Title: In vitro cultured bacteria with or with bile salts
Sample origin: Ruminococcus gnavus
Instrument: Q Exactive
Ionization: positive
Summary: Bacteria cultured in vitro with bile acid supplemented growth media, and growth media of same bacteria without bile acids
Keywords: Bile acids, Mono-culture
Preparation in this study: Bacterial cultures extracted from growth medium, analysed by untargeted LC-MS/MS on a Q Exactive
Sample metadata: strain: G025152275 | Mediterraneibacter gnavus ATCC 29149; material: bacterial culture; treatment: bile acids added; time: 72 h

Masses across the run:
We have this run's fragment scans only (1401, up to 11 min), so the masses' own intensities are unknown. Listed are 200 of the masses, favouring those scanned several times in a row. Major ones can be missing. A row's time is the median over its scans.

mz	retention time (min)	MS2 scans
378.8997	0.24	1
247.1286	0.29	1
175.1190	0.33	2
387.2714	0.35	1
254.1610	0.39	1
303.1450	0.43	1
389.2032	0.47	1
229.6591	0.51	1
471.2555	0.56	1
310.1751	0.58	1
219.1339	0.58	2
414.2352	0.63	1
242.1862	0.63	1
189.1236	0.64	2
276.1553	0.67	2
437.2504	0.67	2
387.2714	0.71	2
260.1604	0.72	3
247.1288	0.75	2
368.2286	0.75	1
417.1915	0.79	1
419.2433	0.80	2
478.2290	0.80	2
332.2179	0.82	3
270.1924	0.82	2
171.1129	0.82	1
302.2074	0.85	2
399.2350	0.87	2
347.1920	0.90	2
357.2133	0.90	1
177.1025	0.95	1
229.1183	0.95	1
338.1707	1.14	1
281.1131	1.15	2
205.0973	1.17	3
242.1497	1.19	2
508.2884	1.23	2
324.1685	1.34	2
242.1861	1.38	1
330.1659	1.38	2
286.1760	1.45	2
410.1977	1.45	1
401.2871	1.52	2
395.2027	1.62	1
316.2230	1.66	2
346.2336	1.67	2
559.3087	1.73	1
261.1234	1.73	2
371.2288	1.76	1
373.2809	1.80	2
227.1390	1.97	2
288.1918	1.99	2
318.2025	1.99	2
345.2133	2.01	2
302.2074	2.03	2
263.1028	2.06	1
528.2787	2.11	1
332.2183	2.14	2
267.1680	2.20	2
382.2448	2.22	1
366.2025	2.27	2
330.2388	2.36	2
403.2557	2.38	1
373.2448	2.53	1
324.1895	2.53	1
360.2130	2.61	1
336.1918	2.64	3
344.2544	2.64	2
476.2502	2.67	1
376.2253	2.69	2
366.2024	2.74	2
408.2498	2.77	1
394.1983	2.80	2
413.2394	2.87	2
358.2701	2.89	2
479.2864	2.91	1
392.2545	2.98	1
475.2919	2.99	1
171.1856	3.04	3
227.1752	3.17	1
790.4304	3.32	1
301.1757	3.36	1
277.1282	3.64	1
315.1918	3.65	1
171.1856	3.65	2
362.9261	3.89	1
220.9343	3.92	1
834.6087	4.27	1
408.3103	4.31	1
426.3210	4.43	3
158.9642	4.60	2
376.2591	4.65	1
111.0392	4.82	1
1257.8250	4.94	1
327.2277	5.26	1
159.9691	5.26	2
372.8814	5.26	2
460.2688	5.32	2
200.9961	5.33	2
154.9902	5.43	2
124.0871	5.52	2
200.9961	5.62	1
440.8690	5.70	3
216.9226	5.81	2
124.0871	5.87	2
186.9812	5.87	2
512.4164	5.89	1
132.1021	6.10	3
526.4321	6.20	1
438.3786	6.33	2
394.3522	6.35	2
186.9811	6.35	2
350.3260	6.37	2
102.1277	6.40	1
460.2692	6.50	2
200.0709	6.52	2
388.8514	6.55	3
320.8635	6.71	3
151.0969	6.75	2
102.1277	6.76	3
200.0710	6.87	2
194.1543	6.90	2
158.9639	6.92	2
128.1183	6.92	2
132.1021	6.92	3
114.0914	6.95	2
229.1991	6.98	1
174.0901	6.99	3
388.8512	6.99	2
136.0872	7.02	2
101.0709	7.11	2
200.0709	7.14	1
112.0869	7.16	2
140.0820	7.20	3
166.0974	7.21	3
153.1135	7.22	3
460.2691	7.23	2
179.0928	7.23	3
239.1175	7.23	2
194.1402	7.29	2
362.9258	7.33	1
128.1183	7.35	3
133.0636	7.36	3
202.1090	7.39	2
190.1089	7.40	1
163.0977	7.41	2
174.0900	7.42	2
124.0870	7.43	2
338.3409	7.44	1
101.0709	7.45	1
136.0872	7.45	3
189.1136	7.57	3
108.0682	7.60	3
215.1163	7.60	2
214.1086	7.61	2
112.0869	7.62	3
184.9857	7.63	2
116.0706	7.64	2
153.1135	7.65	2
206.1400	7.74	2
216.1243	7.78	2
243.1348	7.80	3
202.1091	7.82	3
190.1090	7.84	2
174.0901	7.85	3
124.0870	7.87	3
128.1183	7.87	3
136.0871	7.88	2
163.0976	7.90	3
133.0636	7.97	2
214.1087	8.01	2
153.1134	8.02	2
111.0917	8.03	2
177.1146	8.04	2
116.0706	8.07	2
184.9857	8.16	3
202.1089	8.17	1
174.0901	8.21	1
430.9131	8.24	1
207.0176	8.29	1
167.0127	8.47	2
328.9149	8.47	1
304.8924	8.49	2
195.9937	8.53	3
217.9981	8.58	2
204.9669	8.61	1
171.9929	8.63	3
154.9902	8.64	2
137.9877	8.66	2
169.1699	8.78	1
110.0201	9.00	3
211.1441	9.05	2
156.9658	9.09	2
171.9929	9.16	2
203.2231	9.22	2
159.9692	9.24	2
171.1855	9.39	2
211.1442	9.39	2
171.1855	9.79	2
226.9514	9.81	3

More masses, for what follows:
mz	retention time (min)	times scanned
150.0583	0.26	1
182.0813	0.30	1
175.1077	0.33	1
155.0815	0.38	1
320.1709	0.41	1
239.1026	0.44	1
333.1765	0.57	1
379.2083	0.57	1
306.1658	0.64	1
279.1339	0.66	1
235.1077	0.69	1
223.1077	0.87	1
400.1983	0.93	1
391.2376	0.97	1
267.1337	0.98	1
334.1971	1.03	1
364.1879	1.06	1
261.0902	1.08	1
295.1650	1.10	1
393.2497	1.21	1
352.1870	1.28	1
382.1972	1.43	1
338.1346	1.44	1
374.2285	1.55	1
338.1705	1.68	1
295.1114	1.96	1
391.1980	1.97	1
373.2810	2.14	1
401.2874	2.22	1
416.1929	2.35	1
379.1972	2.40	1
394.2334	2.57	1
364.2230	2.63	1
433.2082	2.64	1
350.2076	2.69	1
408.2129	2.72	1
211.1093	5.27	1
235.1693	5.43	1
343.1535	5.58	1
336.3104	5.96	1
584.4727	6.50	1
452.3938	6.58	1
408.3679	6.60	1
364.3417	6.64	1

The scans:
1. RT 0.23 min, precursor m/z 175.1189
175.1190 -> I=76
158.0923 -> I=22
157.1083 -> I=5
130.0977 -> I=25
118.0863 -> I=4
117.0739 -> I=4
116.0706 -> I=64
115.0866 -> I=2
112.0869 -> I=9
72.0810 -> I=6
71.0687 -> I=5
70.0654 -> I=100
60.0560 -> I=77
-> C6H14N4O2, seen as [M+H]+. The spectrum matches Arginine, N=C(N)NCCCC(N)C(=O)O (MSI level 2).
Peak formulas, by exact mass:
  70.0654 = C4H8N+
  72.0810 = C4H10N+
  112.0869 = C5H10N3+ loss of CH5NO2
  115.0866 = C5H11N2O+ loss of CH4N2O
  116.0706 = C5H10NO2+ (piece *CCCC(N)C(=O)O)
  130.0977 = C5H12N3O+ loss of CH3NO
  157.1083 = C6H13N4O+ loss of H2O
  158.0923 = C6H12N3O2+ loss of NH3
  175.1190 = C6H15N4O2+ (precursor)

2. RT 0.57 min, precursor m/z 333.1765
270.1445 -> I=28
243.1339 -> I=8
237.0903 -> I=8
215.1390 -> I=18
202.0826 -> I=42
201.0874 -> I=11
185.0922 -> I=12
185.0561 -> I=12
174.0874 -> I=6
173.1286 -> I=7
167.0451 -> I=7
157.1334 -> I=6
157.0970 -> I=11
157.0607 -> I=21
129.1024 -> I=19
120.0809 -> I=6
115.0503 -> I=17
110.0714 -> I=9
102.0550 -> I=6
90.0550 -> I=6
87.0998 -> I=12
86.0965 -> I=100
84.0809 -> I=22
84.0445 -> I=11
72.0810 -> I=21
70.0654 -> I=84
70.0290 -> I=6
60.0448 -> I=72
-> Tentatively Leu-Asn-Ser, CC(C)CC(N)C(=O)NC(CC(N)=O)C(=O)NC(CO)C(=O)O or a related isomer (C13H24N4O6, [M+H]+). Estimated probability 0.51.
Peak formulas, by exact mass:
  60.0448 = C2H6NO+
  70.0290 = C3H4NO+
  70.0654 = C4H8N+
  72.0810 = C4H10N+
  84.0445 = C4H6NO+
  84.0809 = C5H10N+
  86.0965 = C5H12N+
  90.0550 = C3H8NO2+
  102.0550 = C4H8NO2+
  110.0714 = C5H8N3+
  115.0503 = C4H7N2O2+
  120.0809 = C8H10N+
  129.1024 = C6H13N2O+
  157.0607 = C6H9N2O3+
  157.0970 = C7H13N2O2+
  157.1334 = C8H17N2O+
  167.0451 = C7H7N2O3+
  173.1286 = C8H17N2O2+
  174.0874 = C6H12N3O3+
  185.0561 = C7H9N2O4+
  185.0922 = C8H13N2O3+
  201.0874 = C8H13N2O4+
  202.0826 = C7H12N3O4+
  215.1390 = C10H19N2O3+
  243.1339 = C11H19N2O4+ loss of C2H6N2O2
  270.1445 = C12H20N3O4+ loss of CH5NO2

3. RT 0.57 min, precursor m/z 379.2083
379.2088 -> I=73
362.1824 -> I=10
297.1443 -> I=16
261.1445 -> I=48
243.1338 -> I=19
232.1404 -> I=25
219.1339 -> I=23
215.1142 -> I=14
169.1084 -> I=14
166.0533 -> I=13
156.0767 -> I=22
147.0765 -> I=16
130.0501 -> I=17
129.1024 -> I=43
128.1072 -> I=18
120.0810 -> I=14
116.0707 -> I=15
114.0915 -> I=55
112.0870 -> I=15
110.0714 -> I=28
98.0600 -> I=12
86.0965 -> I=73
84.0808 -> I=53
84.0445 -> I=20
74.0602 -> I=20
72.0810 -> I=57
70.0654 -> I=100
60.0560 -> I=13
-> [M+H]+ of C17H26N6O4; probably Arg-Gly-Phe, NC(N)=NCCCC(N)C(=O)NCC(=O)NC(Cc1ccccc1)C(=O)O or a near isomer. Estimated probability 0.70.
Peak formulas, by exact mass:
  70.0654 = C4H8N+
  72.0810 = C4H10N+
  74.0602 = C3H8NO+
  84.0445 = C4H6NO+
  84.0808 = C5H10N+
  86.0965 = C5H12N+
  98.0600 = C5H8NO+
  110.0714 = C5H8N3+
  112.0870 = C5H10N3+
  114.0915 = C6H12NO+
  116.0707 = C5H10NO2+
  120.0810 = C8H10N+
  128.1072 = C7H14NO+
  129.1024 = C6H13N2O+
  130.0501 = C5H8NO3+
  147.0765 = C5H11N2O3+
  156.0767 = C6H10N3O2+
  166.0533 = C11H6N2+•
  169.1084 = C7H13N4O+
  215.1142 = C8H15N4O3+
  219.1339 = C9H19N2O4+
  232.1404 = C8H18N5O3+
  243.1338 = C11H19N2O4+
  297.1443 = C12H19N5O4+•
  362.1824 = C17H24N5O4+ loss of NH3
  379.2088 = C17H27N6O4+ (precursor)

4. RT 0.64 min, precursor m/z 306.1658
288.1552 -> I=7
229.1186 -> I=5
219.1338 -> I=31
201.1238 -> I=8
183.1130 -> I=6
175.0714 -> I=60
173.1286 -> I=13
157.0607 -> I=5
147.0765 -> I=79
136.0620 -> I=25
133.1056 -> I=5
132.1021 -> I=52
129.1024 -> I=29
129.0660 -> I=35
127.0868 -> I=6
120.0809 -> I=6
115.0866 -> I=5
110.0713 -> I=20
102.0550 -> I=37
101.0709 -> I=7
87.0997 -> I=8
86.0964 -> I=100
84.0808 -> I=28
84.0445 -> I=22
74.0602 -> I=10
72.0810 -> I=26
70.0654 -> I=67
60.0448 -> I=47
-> Tentatively Ser-Ser-Ile, CCC(C)C(NC(=O)C(CO)NC(=O)C(N)CO)C(=O)O or a related isomer (C12H23N3O6, [M+H]+). Estimated probability 0.52.
Peak formulas, by exact mass:
  60.0448 = C2H6NO+
  70.0654 = C4H8N+
  72.0810 = C4H10N+
  74.0602 = C3H8NO+
  84.0445 = C4H6NO+
  84.0808 = C5H10N+
  86.0964 = C5H12N+
  101.0709 = C4H9N2O+
  102.0550 = C4H8NO2+
  110.0713 = C5H8N3+
  115.0866 = C5H11N2O+
  120.0809 = C8H10N+
  127.0868 = C6H11N2O+
  129.0660 = C5H9N2O2+
  129.1024 = C6H13N2O+
  132.1021 = C6H14NO2+
  147.0765 = C5H11N2O3+
  157.0607 = C6H9N2O3+
  173.1286 = C8H17N2O2+
  175.0714 = C6H11N2O4+
  183.1130 = C9H15N2O2+
  201.1238 = C9H17N2O3+
  219.1338 = C9H19N2O4+ loss of C3H5NO2
  229.1186 = C10H17N2O4+ loss of C2H7NO2
  288.1552 = C12H22N3O5+ loss of H2O

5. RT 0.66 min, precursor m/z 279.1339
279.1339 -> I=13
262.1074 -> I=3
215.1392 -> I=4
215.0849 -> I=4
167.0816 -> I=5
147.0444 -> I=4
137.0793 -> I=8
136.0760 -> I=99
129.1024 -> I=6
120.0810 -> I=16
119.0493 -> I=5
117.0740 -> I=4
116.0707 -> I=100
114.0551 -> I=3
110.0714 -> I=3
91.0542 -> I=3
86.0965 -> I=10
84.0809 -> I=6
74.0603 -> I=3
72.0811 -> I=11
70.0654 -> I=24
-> C14H18N2O4, seen as [M+H]+. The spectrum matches tyrosyl-proline, NC(Cc1ccc(O)cc1)C(=O)N1CCCC1C(=O)O (MSI level 2). Stereochemistry is not determined.
Peak formulas, by exact mass:
  70.0654 = C4H8N+ pyrrolinium (proline/pyrrolidine immonium)
  72.0811 = C4H10N+
  84.0809 = C5H10N+
  86.0965 = C5H12N+
  91.0542 = C7H7+ benzyl/tropylium
  114.0551 = C5H8NO2+ (piece *N1CCCC1C(=O)O)
  116.0707 = C5H10NO2+ (piece *N1CCCC1C(=O)O)
  119.0493 = C8H7O+
  120.0810 = C8H10N+ phenylalanine immonium
  136.0760 = C8H10NO+ tyrosine immonium
  147.0444 = C9H7O2+
  262.1074 = C14H16NO4+ loss of NH3
  279.1339 = C14H19N2O4+ (precursor)

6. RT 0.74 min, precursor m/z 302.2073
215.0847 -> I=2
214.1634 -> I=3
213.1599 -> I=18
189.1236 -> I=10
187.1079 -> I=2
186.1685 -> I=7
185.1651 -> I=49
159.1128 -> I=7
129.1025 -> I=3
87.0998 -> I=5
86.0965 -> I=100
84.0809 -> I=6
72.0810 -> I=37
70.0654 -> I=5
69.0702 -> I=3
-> Tentatively Ile-Val-Ala, CCC(C)C(N)C(=O)NC(C(=O)NC(C)C(=O)O)C(C)C or a related isomer (C14H27N3O4, [M+H]+). Estimated probability 0.51.
Ranked candidates for C14H27N3O4 [M+H]+:
  0.24 Ile-Val-Ala, CCC(C)C(N)C(=O)NC(C(=O)NC(C)C(=O)O)C(C)C
  0.04 Val-Ile-Ala, CCC(C)C(NC(=O)C(N)C(C)C)C(=O)NC(C)C(=O)O
  0.03 Leu-Val-Ala, CC(C)CC(N)C(=O)NC(C(=O)NC(C)C(=O)O)C(C)C
  0.69 none of these
Peak formulas, by exact mass:
  70.0654 = C4H8N+
  72.0810 = C4H10N+
  84.0809 = C5H10N+
  86.0965 = C5H12N+
  159.1128 = C7H15N2O2+
  185.1651 = C10H21N2O+
  189.1236 = C8H17N2O3+
  213.1599 = C11H21N2O2+ loss of C3H7NO2

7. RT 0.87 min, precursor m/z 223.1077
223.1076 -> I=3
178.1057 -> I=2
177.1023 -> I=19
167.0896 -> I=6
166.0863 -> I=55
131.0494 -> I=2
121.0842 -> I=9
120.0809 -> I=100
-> Neutral formula C11H14N2O3 ([M+H]+); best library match Glycyl-L-phenylalanine, SMILES NCC(=O)NC(Cc1ccccc1)C(=O)O. Stereochemistry is not determined.
Peak formulas, by exact mass:
  120.0809 = C8H10N+ phenylalanine immonium
  131.0494 = C9H7O+ loss of C2H8N2O2
  166.0863 = C9H12NO2+ (piece *NC(Cc1ccccc1)C(=O)O)
  177.1023 = C10H13N2O+ loss of CH2O2
  223.1076 = C11H15N2O3+ (precursor)

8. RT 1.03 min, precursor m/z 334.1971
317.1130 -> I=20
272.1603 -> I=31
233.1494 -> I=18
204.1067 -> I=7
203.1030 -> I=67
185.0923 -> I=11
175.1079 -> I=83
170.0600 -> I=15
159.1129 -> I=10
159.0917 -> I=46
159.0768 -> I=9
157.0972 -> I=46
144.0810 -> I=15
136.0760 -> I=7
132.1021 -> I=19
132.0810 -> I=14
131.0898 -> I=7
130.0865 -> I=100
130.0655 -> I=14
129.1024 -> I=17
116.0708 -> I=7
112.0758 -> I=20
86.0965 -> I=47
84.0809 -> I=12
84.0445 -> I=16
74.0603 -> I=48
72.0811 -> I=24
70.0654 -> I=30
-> Tentatively Thr-Thr-Leu, CC(C)CC(NC(=O)C(NC(=O)C(N)C(C)O)C(C)O)C(=O)O or a related isomer (C14H27N3O6, [M+H]+). Estimated probability 0.51. Class: Polypeptides.
Ranked candidates for C14H27N3O6 [M+H]+:
  0.15 Thr-Thr-Leu, CC(C)CC(NC(=O)C(NC(=O)C(N)C(C)O)C(C)O)C(=O)O
  0.11 Thr-Thr-Ile, CCC(C)C(NC(=O)C(NC(=O)C(N)C(C)O)C(C)O)C(=O)O
  0.74 none of these
Peak formulas, by exact mass:
  70.0654 = C4H8N+
  72.0811 = C4H10N+
  74.0603 = C3H8NO+
  84.0445 = C4H6NO+
  84.0809 = C5H10N+
  86.0965 = C5H12N+
  112.0758 = C6H10NO+
  116.0708 = C5H10NO2+
  129.1024 = C6H13N2O+
  130.0655 = C9H8N+
  130.0865 = C6H12NO2+
  132.0810 = C9H10N+
  132.1021 = C6H14NO2+
  136.0760 = C8H10NO+
  144.0810 = C10H10N+
  157.0972 = C7H13N2O2+
  159.0768 = C6H11N2O3+
  159.0917 = C10H11N2+
  159.1129 = C7H15N2O2+
  170.0600 = C11H8NO+
  175.1079 = C7H15N2O3+
  185.0923 = C8H13N2O3+
  203.1030 = C8H15N2O4+
  233.1494 = C10H21N2O4+
  272.1603 = C12H22N3O4+ loss of C2H6O2

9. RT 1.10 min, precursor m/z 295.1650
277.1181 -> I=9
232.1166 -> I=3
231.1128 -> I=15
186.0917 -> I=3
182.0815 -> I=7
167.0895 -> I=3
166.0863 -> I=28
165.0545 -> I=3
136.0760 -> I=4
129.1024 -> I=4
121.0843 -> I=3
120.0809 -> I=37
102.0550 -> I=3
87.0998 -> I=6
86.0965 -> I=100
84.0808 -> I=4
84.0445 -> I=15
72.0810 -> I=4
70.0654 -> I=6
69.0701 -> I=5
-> Tentatively H-Leu-Tyr-OH, CC(C)CC(N)C(=O)NC(Cc1ccc(O)cc1)C(=O)O or a related isomer (C15H22N2O4, [M+H]+). Estimated probability 0.55.
Peak formulas, by exact mass:
  69.0701 = C5H9+
  70.0654 = C4H8N+
  84.0445 = C4H6NO+
  86.0965 = C5H12N+
  120.0809 = C8H10N+
  136.0760 = C8H10NO+
  166.0863 = C9H12NO2+
  182.0815 = C9H12NO3+
  231.1128 = C13H15N2O2+

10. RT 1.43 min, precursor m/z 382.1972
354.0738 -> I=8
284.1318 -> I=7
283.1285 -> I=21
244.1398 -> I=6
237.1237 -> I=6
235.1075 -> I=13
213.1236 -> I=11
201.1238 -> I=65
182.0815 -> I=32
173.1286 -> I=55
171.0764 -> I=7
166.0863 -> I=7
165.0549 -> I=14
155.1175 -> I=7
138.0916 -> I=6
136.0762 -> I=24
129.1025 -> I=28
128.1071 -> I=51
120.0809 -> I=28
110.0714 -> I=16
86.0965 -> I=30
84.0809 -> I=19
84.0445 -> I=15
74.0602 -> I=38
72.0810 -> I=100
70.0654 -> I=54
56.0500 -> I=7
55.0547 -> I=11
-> Tentatively Val-Thr-Tyr, CC(C)C(N)C(=O)NC(C(=O)NC(Cc1ccc(O)cc1)C(=O)O)C(C)O or a related isomer (C18H27N3O6, [M+H]+). Estimated probability 0.51.
Ranked candidates for C18H27N3O6 [M+H]+:
  0.10 Val-Thr-Tyr, CC(C)C(N)C(=O)NC(C(=O)NC(Cc1ccc(O)cc1)C(=O)O)C(C)O
  0.05 Thr-Val-Tyr, CC(C)C(NC(=O)C(N)C(C)O)C(=O)NC(Cc1ccc(O)cc1)C(=O)O
  0.85 none of these
Peak formulas, by exact mass:
  55.0547 = C4H7+
  56.0500 = C3H6N+
  70.0654 = C4H8N+
  72.0810 = C4H10N+
  74.0602 = C3H8NO+
  84.0445 = C4H6NO+
  84.0809 = C5H10N+
  86.0965 = C5H12N+
  110.0714 = C5H8N3+
  120.0809 = C8H10N+
  128.1071 = C7H14NO+
  129.1025 = C6H13N2O+
  136.0762 = C8H10NO+
  138.0916 = C8H12NO+
  155.1175 = C8H15N2O+
  165.0549 = C9H9O3+
  166.0863 = C9H12NO2+
  171.0764 = C7H11N2O3+
  173.1286 = C8H17N2O2+
  182.0815 = C9H12NO3+
  201.1238 = C9H17N2O3+
  213.1236 = C10H17N2O3+
  235.1075 = C12H15N2O3+
  237.1237 = C12H17N2O3+
  283.1285 = C13H19N2O5+ loss of C5H9NO

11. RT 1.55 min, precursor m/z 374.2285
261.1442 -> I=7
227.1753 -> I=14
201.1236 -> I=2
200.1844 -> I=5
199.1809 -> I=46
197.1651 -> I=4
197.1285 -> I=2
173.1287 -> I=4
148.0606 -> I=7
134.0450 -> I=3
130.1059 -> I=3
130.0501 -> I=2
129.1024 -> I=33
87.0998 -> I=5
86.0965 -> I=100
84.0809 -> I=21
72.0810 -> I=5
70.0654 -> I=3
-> Tentatively Ile-Ile-Glu, CCC(C)C(N)C(=O)NC(C(=O)NC(CCC(=O)O)C(=O)O)C(C)CC or a related isomer (C17H31N3O6, [M+H]+). Estimated probability 0.51.
Ranked candidates for C17H31N3O6 [M+H]+:
  0.16 Ile-Ile-Glu, CCC(C)C(N)C(=O)NC(C(=O)NC(CCC(=O)O)C(=O)O)C(C)CC
  0.10 Leu-Leu-Glu, CC(C)CC(N)C(=O)NC(CC(C)C)C(=O)NC(CCC(=O)O)C(=O)O
  0.07 Ile-Leu-Glu, CCC(C)C(N)C(=O)NC(CC(C)C)C(=O)NC(CCC(=O)O)C(=O)O
  0.05 Leu-Ile-Glu, CCC(C)C(NC(=O)C(N)CC(C)C)C(=O)NC(CCC(=O)O)C(=O)O
  0.62 none of these
Peak formulas, by exact mass:
  72.0810 = C4H10N+
  84.0809 = C5H10N+
  86.0965 = C5H12N+
  129.1024 = C6H13N2O+
  148.0606 = C5H10NO4+
  199.1809 = C11H23N2O+
  227.1753 = C12H23N2O2+
  261.1442 = C11H21N2O5+

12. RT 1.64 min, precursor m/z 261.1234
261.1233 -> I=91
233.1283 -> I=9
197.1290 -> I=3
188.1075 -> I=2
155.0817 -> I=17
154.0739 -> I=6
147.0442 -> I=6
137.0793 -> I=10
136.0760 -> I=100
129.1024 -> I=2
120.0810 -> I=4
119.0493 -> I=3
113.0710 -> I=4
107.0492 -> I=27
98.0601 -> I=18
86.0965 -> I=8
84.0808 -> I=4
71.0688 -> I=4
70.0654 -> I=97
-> [M+H]+, C14H16N2O3, O=C1NC(Cc2ccc(O)cc2)C(=O)N2CCCC12, cyclo(tyrosyl-prolyl) [level 2].
Peak formulas, by exact mass:
  70.0654 = C4H8N+ pyrrolinium (proline/pyrrolidine immonium)
  98.0601 = C5H8NO+
  107.0492 = C7H7O+ hydroxybenzyl
  113.0710 = C5H9N2O+
  119.0493 = C8H7O+
  136.0760 = C8H10NO+ tyrosine immonium
  147.0442 = C9H7O2+
  155.0817 = C7H11N2O2+ (piece *C1NC(=O)C2CCCN2C1=O)
  188.1075 = C12H14NO+ loss of C2H3NO2
  233.1283 = C13H17N2O2+ loss of CO
  261.1233 = C14H17N2O3+ (precursor)

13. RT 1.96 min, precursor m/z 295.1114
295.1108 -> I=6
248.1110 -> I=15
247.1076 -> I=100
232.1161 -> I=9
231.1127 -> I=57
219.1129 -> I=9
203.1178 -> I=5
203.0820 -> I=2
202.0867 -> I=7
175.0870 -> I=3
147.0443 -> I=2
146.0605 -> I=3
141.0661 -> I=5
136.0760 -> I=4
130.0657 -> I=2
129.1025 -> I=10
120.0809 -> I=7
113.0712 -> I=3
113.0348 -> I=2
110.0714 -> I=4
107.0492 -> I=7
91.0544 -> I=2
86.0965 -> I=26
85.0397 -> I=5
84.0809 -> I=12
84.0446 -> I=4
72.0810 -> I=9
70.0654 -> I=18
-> Tentatively CSCCC1NC(=O)C(Cc2ccc(O)cc2)NC1=O or a related isomer (C14H18N2O3S, [M+H]+). Estimated probability 0.51.
Peak formulas, by exact mass:
  70.0654 = C4H8N+
  72.0810 = C4H10N+
  84.0446 = C4H6NO+
  84.0809 = C5H10N+
  85.0397 = C3H5N2O+
  86.0965 = C5H12N+
  107.0492 = C7H7O+
  120.0809 = C8H10N+
  129.1025 = C6H13N2O+
  136.0760 = C8H10NO+
  141.0661 = C6H9N2O2+
  202.0867 = C12H12NO2+ loss of C2H7NOS
  203.1178 = C12H15N2O+ loss of C2H4O2S
  219.1129 = C12H15N2O2+ loss of C2H4OS
  231.1127 = C13H15N2O2+ loss of CH4OS
  247.1076 = C13H15N2O3+ loss of CH4S
  295.1108 = C14H19N2O3S+ (precursor)

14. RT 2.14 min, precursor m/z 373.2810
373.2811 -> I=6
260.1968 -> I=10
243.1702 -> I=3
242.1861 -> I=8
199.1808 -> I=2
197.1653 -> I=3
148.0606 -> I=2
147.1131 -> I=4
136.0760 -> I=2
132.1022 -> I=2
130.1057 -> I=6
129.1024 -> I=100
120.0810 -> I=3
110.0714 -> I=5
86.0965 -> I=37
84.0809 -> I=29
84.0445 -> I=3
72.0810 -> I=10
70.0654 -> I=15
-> Tentatively Lys-Ile-Leu, CCC(C)C(NC(=O)C(N)CCCCN)C(=O)NC(CC(C)C)C(=O)O or a related isomer (C18H36N4O4, [M+H]+). Estimated probability 0.52.
Peak formulas, by exact mass:
  70.0654 = C4H8N+
  72.0810 = C4H10N+
  84.0809 = C5H10N+
  86.0965 = C5H12N+
  110.0714 = C5H8N3+
  129.1024 = C6H13N2O+
  147.1131 = C6H15N2O2+
  242.1861 = C12H24N3O2+
  260.1968 = C12H26N3O3+
  373.2811 = C18H37N4O4+ (precursor)

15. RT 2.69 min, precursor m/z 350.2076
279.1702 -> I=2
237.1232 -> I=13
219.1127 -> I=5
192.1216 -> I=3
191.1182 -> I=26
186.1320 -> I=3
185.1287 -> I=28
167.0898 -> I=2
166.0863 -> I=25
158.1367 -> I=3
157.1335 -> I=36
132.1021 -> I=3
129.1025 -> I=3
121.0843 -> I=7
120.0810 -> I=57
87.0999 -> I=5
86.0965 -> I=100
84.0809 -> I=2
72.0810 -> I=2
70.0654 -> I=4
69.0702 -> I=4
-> [M+H]+ of C18H27N3O4; probably Ile-Ala-Phe, CCC(C)C(N)C(=O)NC(C)C(=O)NC(Cc1ccccc1)C(=O)O or a near isomer. Estimated probability 0.72.
Peak formulas, by exact mass:
  70.0654 = C4H8N+
  86.0965 = C5H12N+
  120.0810 = C8H10N+
  157.1335 = C8H17N2O+
  166.0863 = C9H12NO2+
  185.1287 = C9H17N2O2+
  191.1182 = C11H15N2O+
  219.1127 = C12H15N2O2+
  237.1232 = C12H17N2O3+

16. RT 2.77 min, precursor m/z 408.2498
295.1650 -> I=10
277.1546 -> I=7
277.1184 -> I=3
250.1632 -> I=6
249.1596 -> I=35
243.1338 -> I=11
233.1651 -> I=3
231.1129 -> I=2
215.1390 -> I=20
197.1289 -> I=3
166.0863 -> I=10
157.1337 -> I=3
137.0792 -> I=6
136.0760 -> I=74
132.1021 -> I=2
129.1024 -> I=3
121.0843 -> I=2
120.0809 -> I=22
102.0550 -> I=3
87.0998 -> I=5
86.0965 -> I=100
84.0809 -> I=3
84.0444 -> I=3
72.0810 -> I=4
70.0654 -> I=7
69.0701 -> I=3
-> Tentatively Tyr-Leu-Ile, CCC(C)C(NC(=O)C(CC(C)C)NC(=O)C(N)Cc1ccc(O)cc1)C(=O)O or a related isomer (C21H33N3O5, [M+H]+). Estimated probability 0.52.
Peak formulas, by exact mass:
  70.0654 = C4H8N+
  86.0965 = C5H12N+
  120.0809 = C8H10N+
  136.0760 = C8H10NO+
  166.0863 = C9H12NO2+
  215.1390 = C10H19N2O3+
  243.1338 = C11H19N2O4+
  249.1596 = C14H21N2O2+
  277.1546 = C15H21N2O3+
  295.1650 = C15H23N2O4+

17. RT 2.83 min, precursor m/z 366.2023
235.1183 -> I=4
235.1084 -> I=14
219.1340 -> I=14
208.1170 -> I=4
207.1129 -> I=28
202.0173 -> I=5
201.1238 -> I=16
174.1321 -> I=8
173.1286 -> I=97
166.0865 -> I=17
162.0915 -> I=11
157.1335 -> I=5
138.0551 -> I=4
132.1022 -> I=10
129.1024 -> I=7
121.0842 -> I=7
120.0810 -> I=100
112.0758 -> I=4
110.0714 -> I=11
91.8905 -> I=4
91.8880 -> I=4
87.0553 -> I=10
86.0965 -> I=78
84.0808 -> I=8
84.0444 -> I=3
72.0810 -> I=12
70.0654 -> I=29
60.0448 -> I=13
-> Tentatively Leu-Ser-Phe, CC(C)CC(N)C(=O)NC(CO)C(=O)NC(Cc1ccccc1)C(=O)O or a related isomer (C18H27N3O5, [M+H]+). Estimated probability 0.52.
Peak formulas, by exact mass:
  60.0448 = C2H6NO+
  70.0654 = C4H8N+
  72.0810 = C4H10N+
  84.0808 = C5H10N+
  86.0965 = C5H12N+
  87.0553 = C3H7N2O+
  110.0714 = C5H8N3+
  120.0810 = C8H10N+
  129.1024 = C6H13N2O+
  132.1022 = C6H14NO2+
  138.0551 = C7H8NO2+
  157.1335 = C8H17N2O+
  162.0915 = C10H12NO+
  166.0865 = C9H12NO2+
  173.1286 = C8H17N2O2+
  201.1238 = C9H17N2O3+
  207.1129 = C11H15N2O2+
  219.1340 = C9H19N2O4+
  235.1084 = C12H15N2O3+

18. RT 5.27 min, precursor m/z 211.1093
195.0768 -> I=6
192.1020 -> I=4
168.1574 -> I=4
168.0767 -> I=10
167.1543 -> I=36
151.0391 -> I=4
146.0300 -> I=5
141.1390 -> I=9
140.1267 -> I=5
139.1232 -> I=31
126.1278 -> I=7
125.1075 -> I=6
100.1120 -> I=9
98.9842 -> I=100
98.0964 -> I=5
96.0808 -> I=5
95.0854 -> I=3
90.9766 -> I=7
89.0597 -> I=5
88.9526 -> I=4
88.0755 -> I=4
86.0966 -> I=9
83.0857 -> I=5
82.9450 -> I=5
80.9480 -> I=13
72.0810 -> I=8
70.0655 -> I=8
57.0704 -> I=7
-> Tentatively Di-n-butyl phosphate, CCCCOP(=O)(O)OCCCC or a related isomer (C8H19O4P, [M+H]+). Estimated probability 0.67. Class: Organic phosphoric acids and derivatives.
Ranked candidates for C8H19O4P [M+H]+:
  0.41 Di-n-butyl phosphate, CCCCOP(=O)(O)OCCCC
  0.08 2-Ethylhexyl dihydrogen phosphate, CCCCC(CC)COP(=O)(O)O
  0.06 Octyl dihydrogen phosphate, CCCCCCCCOP(=O)(O)O
  0.45 none of these
Peak formulas, by exact mass:
  57.0704 = C4H9+
  83.0857 = C6H11+
  98.9842 = H4O4P+

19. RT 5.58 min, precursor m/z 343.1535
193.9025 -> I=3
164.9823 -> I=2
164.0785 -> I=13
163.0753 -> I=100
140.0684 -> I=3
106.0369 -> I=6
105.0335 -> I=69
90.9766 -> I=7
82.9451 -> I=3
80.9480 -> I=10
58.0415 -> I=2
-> Tentatively Di(propylene glycol) dibenzoate, CC(COCC(C)OC(=O)c1ccccc1)OC(=O)c1ccccc1 (C20H22O5, [M+H]+). Estimated probability 0.60.
Ranked candidates for C20H22O5 [M+H]+:
  0.60 Di(propylene glycol) dibenzoate, CC(COCC(C)OC(=O)c1ccccc1)OC(=O)c1ccccc1
  0.11 2-(2-benzoyloxypropoxy)propyl benzoate, CC(COC(=O)c1ccccc1)OCC(C)OC(=O)c1ccccc1
  0.10 3-(3-benzoyloxypropoxy)propyl benzoate, O=C(OCCCOCCCOC(=O)c1ccccc1)c1ccccc1
  0.09 2-(1-benzoyloxypropan-2-yloxy)propyl benzoate, CC(COC(=O)c1ccccc1)OC(C)COC(=O)c1ccccc1
  0.10 none of these
Peak formulas, by exact mass:
  105.0335 = C7H5O+
  163.0753 = C10H11O2+

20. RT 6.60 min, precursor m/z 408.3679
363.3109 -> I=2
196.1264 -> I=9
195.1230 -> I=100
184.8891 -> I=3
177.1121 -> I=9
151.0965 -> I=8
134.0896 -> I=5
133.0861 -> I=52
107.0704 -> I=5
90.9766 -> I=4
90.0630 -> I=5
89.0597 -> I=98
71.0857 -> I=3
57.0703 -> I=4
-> Tentatively 2-[2-[2-(2-tetradecoxyethoxy)ethoxy]ethoxy]ethanol, CCCCCCCCCCCCCCOCCOCCOCCOCCO or a related isomer (C22H46O5, [M+NH4]+). Estimated probability 0.63.
Peak formulas, by exact mass:
  107.0704 = C4H11O3+
  151.0965 = C6H15O4+
  195.1230 = C8H19O5+

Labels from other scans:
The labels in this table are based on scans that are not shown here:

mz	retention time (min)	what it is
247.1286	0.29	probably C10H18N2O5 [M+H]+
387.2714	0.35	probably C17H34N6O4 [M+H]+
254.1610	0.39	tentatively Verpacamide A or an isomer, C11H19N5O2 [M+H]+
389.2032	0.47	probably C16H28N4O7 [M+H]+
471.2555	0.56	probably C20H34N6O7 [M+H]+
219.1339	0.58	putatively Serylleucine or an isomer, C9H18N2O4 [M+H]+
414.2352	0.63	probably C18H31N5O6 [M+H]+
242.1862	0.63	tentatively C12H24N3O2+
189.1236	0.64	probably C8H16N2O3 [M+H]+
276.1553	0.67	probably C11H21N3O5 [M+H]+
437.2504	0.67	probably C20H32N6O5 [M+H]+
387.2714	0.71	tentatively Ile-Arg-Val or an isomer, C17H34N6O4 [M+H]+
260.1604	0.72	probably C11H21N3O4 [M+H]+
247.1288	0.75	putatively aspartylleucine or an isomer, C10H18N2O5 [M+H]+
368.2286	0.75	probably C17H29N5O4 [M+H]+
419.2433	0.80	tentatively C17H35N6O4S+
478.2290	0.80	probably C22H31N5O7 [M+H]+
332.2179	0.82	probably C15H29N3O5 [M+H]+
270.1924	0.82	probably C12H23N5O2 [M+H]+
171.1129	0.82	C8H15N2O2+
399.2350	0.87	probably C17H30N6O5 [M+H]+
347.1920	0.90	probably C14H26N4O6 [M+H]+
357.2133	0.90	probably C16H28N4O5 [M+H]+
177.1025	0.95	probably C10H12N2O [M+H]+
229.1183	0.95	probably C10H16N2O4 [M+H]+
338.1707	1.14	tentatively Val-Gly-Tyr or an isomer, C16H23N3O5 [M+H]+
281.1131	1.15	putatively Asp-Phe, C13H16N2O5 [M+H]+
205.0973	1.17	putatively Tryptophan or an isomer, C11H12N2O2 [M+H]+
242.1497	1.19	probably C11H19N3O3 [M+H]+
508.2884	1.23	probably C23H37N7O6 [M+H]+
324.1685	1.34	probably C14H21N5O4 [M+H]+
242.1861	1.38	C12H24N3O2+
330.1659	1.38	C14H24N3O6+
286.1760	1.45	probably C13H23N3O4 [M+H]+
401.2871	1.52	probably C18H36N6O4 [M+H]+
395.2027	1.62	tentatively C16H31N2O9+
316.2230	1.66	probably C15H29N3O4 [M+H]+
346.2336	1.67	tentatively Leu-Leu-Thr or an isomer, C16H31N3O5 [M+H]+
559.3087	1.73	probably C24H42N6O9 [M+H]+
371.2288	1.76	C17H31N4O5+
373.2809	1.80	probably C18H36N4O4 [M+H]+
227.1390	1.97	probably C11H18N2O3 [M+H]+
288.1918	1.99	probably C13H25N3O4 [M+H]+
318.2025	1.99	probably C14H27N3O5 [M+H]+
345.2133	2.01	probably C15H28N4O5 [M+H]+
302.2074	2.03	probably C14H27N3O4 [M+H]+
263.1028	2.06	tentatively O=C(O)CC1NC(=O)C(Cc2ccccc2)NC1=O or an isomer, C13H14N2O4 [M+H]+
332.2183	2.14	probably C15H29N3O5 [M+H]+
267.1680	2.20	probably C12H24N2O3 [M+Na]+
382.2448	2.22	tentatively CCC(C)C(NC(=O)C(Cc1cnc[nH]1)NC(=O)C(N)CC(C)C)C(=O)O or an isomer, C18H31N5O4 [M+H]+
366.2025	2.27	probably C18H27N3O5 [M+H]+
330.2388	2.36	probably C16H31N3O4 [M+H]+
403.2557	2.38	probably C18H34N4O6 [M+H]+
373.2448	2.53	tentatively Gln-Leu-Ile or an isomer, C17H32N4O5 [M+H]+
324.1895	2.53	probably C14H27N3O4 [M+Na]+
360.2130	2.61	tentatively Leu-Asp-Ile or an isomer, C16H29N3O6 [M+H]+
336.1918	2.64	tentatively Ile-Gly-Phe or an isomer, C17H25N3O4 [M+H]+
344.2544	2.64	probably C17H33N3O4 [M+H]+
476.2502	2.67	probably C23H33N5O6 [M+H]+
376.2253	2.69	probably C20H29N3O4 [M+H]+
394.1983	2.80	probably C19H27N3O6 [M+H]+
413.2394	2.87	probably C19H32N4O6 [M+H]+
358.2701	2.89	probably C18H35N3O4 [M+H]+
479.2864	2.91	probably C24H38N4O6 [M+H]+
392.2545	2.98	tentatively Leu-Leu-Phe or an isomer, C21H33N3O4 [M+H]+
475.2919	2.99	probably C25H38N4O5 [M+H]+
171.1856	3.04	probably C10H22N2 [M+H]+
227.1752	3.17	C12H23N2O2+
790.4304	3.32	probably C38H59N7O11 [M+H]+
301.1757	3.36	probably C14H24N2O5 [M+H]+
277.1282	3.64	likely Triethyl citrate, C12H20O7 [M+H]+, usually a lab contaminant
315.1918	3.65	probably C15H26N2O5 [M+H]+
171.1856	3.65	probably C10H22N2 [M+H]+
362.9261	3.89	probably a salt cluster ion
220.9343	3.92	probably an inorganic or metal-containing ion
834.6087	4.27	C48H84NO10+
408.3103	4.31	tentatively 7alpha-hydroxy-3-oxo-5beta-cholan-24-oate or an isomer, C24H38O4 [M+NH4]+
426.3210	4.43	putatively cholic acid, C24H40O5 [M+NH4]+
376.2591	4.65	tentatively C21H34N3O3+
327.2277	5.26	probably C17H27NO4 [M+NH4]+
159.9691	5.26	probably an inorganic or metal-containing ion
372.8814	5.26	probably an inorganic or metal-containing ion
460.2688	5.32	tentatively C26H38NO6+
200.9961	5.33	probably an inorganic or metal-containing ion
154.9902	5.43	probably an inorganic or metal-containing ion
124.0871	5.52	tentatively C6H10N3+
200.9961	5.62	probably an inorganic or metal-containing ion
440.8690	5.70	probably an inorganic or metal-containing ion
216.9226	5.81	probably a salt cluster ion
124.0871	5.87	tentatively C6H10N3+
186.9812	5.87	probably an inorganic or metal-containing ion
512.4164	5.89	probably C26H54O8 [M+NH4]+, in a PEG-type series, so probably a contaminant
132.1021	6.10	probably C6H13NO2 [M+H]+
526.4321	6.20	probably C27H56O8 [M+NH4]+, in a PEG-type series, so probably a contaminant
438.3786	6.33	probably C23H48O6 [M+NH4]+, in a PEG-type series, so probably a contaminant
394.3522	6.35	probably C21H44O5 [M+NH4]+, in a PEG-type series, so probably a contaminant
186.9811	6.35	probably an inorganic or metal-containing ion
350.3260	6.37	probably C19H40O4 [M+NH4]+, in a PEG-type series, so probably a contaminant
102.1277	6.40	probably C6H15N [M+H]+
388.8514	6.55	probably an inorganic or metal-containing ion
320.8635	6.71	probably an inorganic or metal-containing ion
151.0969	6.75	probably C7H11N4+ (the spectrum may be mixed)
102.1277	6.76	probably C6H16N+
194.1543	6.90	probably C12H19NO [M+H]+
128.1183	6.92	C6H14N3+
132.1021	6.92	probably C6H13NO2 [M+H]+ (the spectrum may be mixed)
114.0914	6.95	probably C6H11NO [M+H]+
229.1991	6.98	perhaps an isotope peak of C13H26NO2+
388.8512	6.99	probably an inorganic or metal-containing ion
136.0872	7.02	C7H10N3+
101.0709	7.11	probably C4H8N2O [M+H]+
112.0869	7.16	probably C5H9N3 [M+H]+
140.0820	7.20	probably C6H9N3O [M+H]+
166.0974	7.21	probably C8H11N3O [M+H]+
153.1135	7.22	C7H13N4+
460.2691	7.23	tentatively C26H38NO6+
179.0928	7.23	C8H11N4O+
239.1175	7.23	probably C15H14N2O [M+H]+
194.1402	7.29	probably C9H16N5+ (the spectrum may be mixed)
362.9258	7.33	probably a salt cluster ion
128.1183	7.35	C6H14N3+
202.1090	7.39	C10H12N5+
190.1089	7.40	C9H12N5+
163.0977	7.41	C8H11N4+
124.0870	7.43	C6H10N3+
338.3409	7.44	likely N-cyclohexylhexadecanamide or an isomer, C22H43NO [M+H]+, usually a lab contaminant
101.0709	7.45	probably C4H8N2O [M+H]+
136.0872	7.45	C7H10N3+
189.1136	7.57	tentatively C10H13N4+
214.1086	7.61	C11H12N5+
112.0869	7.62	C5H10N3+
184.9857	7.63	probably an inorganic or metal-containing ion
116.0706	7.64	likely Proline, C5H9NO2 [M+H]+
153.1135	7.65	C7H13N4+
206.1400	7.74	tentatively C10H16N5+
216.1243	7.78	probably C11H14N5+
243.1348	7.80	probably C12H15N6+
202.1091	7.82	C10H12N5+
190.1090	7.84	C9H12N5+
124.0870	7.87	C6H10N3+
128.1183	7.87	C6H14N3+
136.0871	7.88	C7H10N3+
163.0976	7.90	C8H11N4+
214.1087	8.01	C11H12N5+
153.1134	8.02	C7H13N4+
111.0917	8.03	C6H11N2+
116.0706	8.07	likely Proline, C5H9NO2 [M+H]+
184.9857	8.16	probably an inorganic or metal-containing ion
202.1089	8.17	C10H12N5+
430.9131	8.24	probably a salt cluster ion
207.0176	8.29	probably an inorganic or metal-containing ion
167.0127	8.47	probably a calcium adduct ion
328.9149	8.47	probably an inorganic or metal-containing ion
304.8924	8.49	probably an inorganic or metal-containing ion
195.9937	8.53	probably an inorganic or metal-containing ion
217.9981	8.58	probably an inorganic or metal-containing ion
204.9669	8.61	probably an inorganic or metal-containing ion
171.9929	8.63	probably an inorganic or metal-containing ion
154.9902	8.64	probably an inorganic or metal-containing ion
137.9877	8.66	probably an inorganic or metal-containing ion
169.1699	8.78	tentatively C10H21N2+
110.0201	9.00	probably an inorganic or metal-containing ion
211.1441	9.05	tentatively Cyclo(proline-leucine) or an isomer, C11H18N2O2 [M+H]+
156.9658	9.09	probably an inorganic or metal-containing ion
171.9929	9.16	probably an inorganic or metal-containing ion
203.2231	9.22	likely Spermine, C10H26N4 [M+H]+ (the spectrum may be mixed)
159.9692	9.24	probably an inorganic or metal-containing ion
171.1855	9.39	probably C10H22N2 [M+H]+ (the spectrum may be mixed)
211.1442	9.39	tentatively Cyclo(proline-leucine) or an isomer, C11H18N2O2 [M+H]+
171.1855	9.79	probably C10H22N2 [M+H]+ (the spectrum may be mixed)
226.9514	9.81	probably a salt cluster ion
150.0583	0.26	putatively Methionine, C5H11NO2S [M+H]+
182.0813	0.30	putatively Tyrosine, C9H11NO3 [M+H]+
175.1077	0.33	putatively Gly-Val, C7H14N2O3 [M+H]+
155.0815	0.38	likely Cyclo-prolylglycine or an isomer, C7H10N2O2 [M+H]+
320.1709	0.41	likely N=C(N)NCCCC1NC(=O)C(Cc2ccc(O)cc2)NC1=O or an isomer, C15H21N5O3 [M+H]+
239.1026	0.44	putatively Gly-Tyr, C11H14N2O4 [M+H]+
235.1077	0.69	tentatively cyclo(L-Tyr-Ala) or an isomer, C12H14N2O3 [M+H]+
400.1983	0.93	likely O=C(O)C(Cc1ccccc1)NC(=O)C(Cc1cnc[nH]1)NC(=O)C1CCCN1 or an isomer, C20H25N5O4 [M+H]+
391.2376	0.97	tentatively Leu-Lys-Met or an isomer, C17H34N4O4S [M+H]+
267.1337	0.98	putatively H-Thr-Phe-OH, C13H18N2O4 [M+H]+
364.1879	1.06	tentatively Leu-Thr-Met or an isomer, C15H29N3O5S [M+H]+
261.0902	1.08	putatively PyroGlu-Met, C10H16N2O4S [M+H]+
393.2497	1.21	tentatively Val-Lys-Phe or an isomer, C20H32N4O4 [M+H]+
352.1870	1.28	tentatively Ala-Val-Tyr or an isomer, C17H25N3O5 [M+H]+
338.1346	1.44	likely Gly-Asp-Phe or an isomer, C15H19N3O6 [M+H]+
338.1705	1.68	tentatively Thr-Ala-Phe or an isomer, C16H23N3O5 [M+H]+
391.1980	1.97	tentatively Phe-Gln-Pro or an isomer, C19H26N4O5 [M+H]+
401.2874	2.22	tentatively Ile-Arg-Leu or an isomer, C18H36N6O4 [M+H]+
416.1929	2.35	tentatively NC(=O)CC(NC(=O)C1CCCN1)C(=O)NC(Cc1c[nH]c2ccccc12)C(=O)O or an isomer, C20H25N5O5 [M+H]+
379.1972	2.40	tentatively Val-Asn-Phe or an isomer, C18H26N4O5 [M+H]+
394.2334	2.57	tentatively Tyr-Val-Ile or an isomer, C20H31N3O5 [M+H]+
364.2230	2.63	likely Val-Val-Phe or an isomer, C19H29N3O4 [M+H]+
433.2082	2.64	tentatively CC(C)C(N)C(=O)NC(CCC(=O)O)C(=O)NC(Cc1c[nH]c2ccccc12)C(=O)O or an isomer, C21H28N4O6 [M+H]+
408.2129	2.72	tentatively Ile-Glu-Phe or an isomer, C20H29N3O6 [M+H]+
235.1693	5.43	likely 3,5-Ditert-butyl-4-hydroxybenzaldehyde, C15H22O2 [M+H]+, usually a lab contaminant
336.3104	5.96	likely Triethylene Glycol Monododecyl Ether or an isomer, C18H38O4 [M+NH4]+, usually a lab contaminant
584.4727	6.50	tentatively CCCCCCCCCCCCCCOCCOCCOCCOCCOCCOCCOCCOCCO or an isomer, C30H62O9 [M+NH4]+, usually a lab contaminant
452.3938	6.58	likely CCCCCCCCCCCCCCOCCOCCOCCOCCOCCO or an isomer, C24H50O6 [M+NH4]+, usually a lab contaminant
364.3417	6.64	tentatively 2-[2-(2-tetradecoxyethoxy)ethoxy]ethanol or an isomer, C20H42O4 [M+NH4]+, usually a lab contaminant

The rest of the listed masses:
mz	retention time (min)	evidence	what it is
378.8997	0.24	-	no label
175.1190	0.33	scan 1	putatively Arginine, C6H14N4O2 [M+H]+
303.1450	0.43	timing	probably [M+H-NH3]+ of the molecule that gives 320.1709 (likely N=C(N)NCCCC1NC(=O)C(Cc2ccc(O)cc2)NC1=O or an isomer)
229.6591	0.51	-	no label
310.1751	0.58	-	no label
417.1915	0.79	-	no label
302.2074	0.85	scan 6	tentatively Ile-Val-Ala or an isomer, C14H27N3O4 [M+H]+
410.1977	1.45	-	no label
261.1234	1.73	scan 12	putatively cyclo(tyrosyl-prolyl), C14H16N2O3 [M+H]+
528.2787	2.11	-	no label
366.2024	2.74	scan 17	tentatively Leu-Ser-Phe or an isomer, C18H27N3O5 [M+H]+
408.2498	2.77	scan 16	tentatively Tyr-Leu-Ile or an isomer, C21H33N3O5 [M+H]+
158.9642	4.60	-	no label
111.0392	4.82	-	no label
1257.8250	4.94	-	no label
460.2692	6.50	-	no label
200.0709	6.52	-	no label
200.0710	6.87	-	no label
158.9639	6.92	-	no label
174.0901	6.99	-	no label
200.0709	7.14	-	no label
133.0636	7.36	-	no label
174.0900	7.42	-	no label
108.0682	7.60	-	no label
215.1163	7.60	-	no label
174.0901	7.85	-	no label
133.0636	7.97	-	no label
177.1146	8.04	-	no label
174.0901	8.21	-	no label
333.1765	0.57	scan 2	tentatively Leu-Asn-Ser or an isomer, C13H24N4O6 [M+H]+
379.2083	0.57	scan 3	likely Arg-Gly-Phe or an isomer, C17H26N6O4 [M+H]+
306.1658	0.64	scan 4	tentatively Ser-Ser-Ile or an isomer, C12H23N3O6 [M+H]+
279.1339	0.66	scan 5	putatively tyrosyl-proline, C14H18N2O4 [M+H]+
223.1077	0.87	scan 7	putatively Glycyl-L-phenylalanine, C11H14N2O3 [M+H]+
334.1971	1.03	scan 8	tentatively Thr-Thr-Leu or an isomer, C14H27N3O6 [M+H]+
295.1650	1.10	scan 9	tentatively H-Leu-Tyr-OH or an isomer, C15H22N2O4 [M+H]+
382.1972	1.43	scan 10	tentatively Val-Thr-Tyr or an isomer, C18H27N3O6 [M+H]+
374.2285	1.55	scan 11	tentatively Ile-Ile-Glu or an isomer, C17H31N3O6 [M+H]+
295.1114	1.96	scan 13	tentatively CSCCC1NC(=O)C(Cc2ccc(O)cc2)NC1=O or an isomer, C14H18N2O3S [M+H]+
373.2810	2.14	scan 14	tentatively Lys-Ile-Leu or an isomer, C18H36N4O4 [M+H]+
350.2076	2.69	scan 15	likely Ile-Ala-Phe or an isomer, C18H27N3O4 [M+H]+
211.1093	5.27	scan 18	tentatively Di-n-butyl phosphate or an isomer, C8H19O4P [M+H]+, usually a lab contaminant
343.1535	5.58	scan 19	tentatively Di(propylene glycol) dibenzoate, C20H22O5 [M+H]+, usually a lab contaminant
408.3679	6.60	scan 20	tentatively 2-[2-[2-(2-tetradecoxyethoxy)ethoxy]ethoxy]ethanol or an isomer, C22H46O5 [M+NH4]+, usually a lab contaminant

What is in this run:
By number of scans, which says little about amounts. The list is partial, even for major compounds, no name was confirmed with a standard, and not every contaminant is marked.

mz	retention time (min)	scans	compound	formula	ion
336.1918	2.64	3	tentatively Ile-Gly-Phe or an isomer	C17H25N3O4	[M+H]+
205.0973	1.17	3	putatively Tryptophan or an isomer	C11H12N2O2	[M+H]+
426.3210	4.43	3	putatively cholic acid	C24H40O5	[M+NH4]+
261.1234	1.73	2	putatively cyclo(tyrosyl-prolyl)	C14H16N2O3	[M+H]+
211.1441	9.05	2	tentatively Cyclo(proline-leucine) or an isomer	C11H18N2O2	[M+H]+
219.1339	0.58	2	putatively Serylleucine or an isomer	C9H18N2O4	[M+H]+
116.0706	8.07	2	likely Proline	C5H9NO2	[M+H]+
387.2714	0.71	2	tentatively Ile-Arg-Val or an isomer	C17H34N6O4	[M+H]+
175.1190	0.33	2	putatively Arginine	C6H14N4O2	[M+H]+
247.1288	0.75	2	putatively aspartylleucine or an isomer	C10H18N2O5	[M+H]+
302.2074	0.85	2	tentatively Ile-Val-Ala or an isomer	C14H27N3O4	[M+H]+
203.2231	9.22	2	likely Spermine (the spectrum may be mixed)	C10H26N4	[M+H]+
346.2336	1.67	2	tentatively Leu-Leu-Thr or an isomer	C16H31N3O5	[M+H]+
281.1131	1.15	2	putatively Asp-Phe	C13H16N2O5	[M+H]+
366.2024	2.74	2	tentatively Leu-Ser-Phe or an isomer	C18H27N3O5	[M+H]+
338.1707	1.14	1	tentatively Val-Gly-Tyr or an isomer	C16H23N3O5	[M+H]+
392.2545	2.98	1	tentatively Leu-Leu-Phe or an isomer	C21H33N3O4	[M+H]+
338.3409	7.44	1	likely N-cyclohexylhexadecanamide or an isomer, usually a lab contaminant	C22H43NO	[M+H]+
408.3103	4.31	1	tentatively 7alpha-hydroxy-3-oxo-5beta-cholan-24-oate or an isomer	C24H38O4	[M+NH4]+
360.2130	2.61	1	tentatively Leu-Asp-Ile or an isomer	C16H29N3O6	[M+H]+
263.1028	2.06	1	tentatively O=C(O)CC1NC(=O)C(Cc2ccccc2)NC1=O or an isomer	C13H14N2O4	[M+H]+
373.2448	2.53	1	tentatively Gln-Leu-Ile or an isomer	C17H32N4O5	[M+H]+
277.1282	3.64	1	likely Triethyl citrate, usually a lab contaminant	C12H20O7	[M+H]+
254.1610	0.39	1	tentatively Verpacamide A or an isomer	C11H19N5O2	[M+H]+
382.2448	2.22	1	tentatively CCC(C)C(NC(=O)C(Cc1cnc[nH]1)NC(=O)C(N)CC(C)C)C(=O)O or an isomer	C18H31N5O4	[M+H]+
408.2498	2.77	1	tentatively Tyr-Leu-Ile or an isomer	C21H33N3O5	[M+H]+
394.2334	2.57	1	tentatively Tyr-Val-Ile or an isomer	C20H31N3O5	[M+H]+
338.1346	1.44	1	likely Gly-Asp-Phe or an isomer	C15H19N3O6	[M+H]+
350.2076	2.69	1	likely Ile-Ala-Phe or an isomer	C18H27N3O4	[M+H]+
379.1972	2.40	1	tentatively Val-Asn-Phe or an isomer	C18H26N4O5	[M+H]+
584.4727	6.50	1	tentatively CCCCCCCCCCCCCCOCCOCCOCCOCCOCCOCCOCCOCCO or an isomer, usually a lab contaminant	C30H62O9	[M+NH4]+
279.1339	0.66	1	putatively tyrosyl-proline	C14H18N2O4	[M+H]+
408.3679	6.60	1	tentatively 2-[2-[2-(2-tetradecoxyethoxy)ethoxy]ethoxy]ethanol or an isomer, usually a lab contaminant	C22H46O5	[M+NH4]+
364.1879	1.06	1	tentatively Leu-Thr-Met or an isomer	C15H29N3O5S	[M+H]+
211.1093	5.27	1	tentatively Di-n-butyl phosphate or an isomer, usually a lab contaminant	C8H19O4P	[M+H]+
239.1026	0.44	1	putatively Gly-Tyr	C11H14N2O4	[M+H]+
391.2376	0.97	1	tentatively Leu-Lys-Met or an isomer	C17H34N4O4S	[M+H]+
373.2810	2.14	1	tentatively Lys-Ile-Leu or an isomer	C18H36N4O4	[M+H]+
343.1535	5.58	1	tentatively Di(propylene glycol) dibenzoate, usually a lab contaminant	C20H22O5	[M+H]+
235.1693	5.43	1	likely 3,5-Ditert-butyl-4-hydroxybenzaldehyde, usually a lab contaminant	C15H22O2	[M+H]+
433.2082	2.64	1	tentatively CC(C)C(N)C(=O)NC(CCC(=O)O)C(=O)NC(Cc1c[nH]c2ccccc12)C(=O)O or an isomer	C21H28N4O6	[M+H]+
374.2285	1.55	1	tentatively Ile-Ile-Glu or an isomer	C17H31N3O6	[M+H]+
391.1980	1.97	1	tentatively Phe-Gln-Pro or an isomer	C19H26N4O5	[M+H]+
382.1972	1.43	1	tentatively Val-Thr-Tyr or an isomer	C18H27N3O6	[M+H]+
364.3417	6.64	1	tentatively 2-[2-(2-tetradecoxyethoxy)ethoxy]ethanol or an isomer, usually a lab contaminant	C20H42O4	[M+NH4]+
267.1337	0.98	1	putatively H-Thr-Phe-OH	C13H18N2O4	[M+H]+
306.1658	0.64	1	tentatively Ser-Ser-Ile or an isomer	C12H23N3O6	[M+H]+
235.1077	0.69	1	tentatively cyclo(L-Tyr-Ala) or an isomer	C12H14N2O3	[M+H]+
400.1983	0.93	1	likely O=C(O)C(Cc1ccccc1)NC(=O)C(Cc1cnc[nH]1)NC(=O)C1CCCN1 or an isomer	C20H25N5O4	[M+H]+
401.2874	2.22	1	tentatively Ile-Arg-Leu or an isomer	C18H36N6O4	[M+H]+
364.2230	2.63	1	likely Val-Val-Phe or an isomer	C19H29N3O4	[M+H]+
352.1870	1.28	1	tentatively Ala-Val-Tyr or an isomer	C17H25N3O5	[M+H]+
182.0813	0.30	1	putatively Tyrosine	C9H11NO3	[M+H]+
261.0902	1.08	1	putatively PyroGlu-Met	C10H16N2O4S	[M+H]+
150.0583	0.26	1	putatively Methionine	C5H11NO2S	[M+H]+
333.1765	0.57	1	tentatively Leu-Asn-Ser or an isomer	C13H24N4O6	[M+H]+
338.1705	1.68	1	tentatively Thr-Ala-Phe or an isomer	C16H23N3O5	[M+H]+
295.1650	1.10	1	tentatively H-Leu-Tyr-OH or an isomer	C15H22N2O4	[M+H]+
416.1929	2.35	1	tentatively NC(=O)CC(NC(=O)C1CCCN1)C(=O)NC(Cc1c[nH]c2ccccc12)C(=O)O or an isomer	C20H25N5O5	[M+H]+
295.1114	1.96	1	tentatively CSCCC1NC(=O)C(Cc2ccc(O)cc2)NC1=O or an isomer	C14H18N2O3S	[M+H]+
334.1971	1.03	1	tentatively Thr-Thr-Leu or an isomer	C14H27N3O6	[M+H]+
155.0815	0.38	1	likely Cyclo-prolylglycine or an isomer	C7H10N2O2	[M+H]+
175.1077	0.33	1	putatively Gly-Val	C7H14N2O3	[M+H]+
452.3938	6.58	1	likely CCCCCCCCCCCCCCOCCOCCOCCOCCOCCO or an isomer, usually a lab contaminant	C24H50O6	[M+NH4]+
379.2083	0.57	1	likely Arg-Gly-Phe or an isomer	C17H26N6O4	[M+H]+
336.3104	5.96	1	likely Triethylene Glycol Monododecyl Ether or an isomer, usually a lab contaminant	C18H38O4	[M+NH4]+
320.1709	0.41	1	likely N=C(N)NCCCC1NC(=O)C(Cc2ccc(O)cc2)NC1=O or an isomer	C15H21N5O3	[M+H]+
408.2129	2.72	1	tentatively Ile-Glu-Phe or an isomer	C20H29N3O6	[M+H]+
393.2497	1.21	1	tentatively Val-Lys-Phe or an isomer	C20H32N4O4	[M+H]+
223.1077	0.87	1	putatively Glycyl-L-phenylalanine	C11H14N2O3	[M+H]+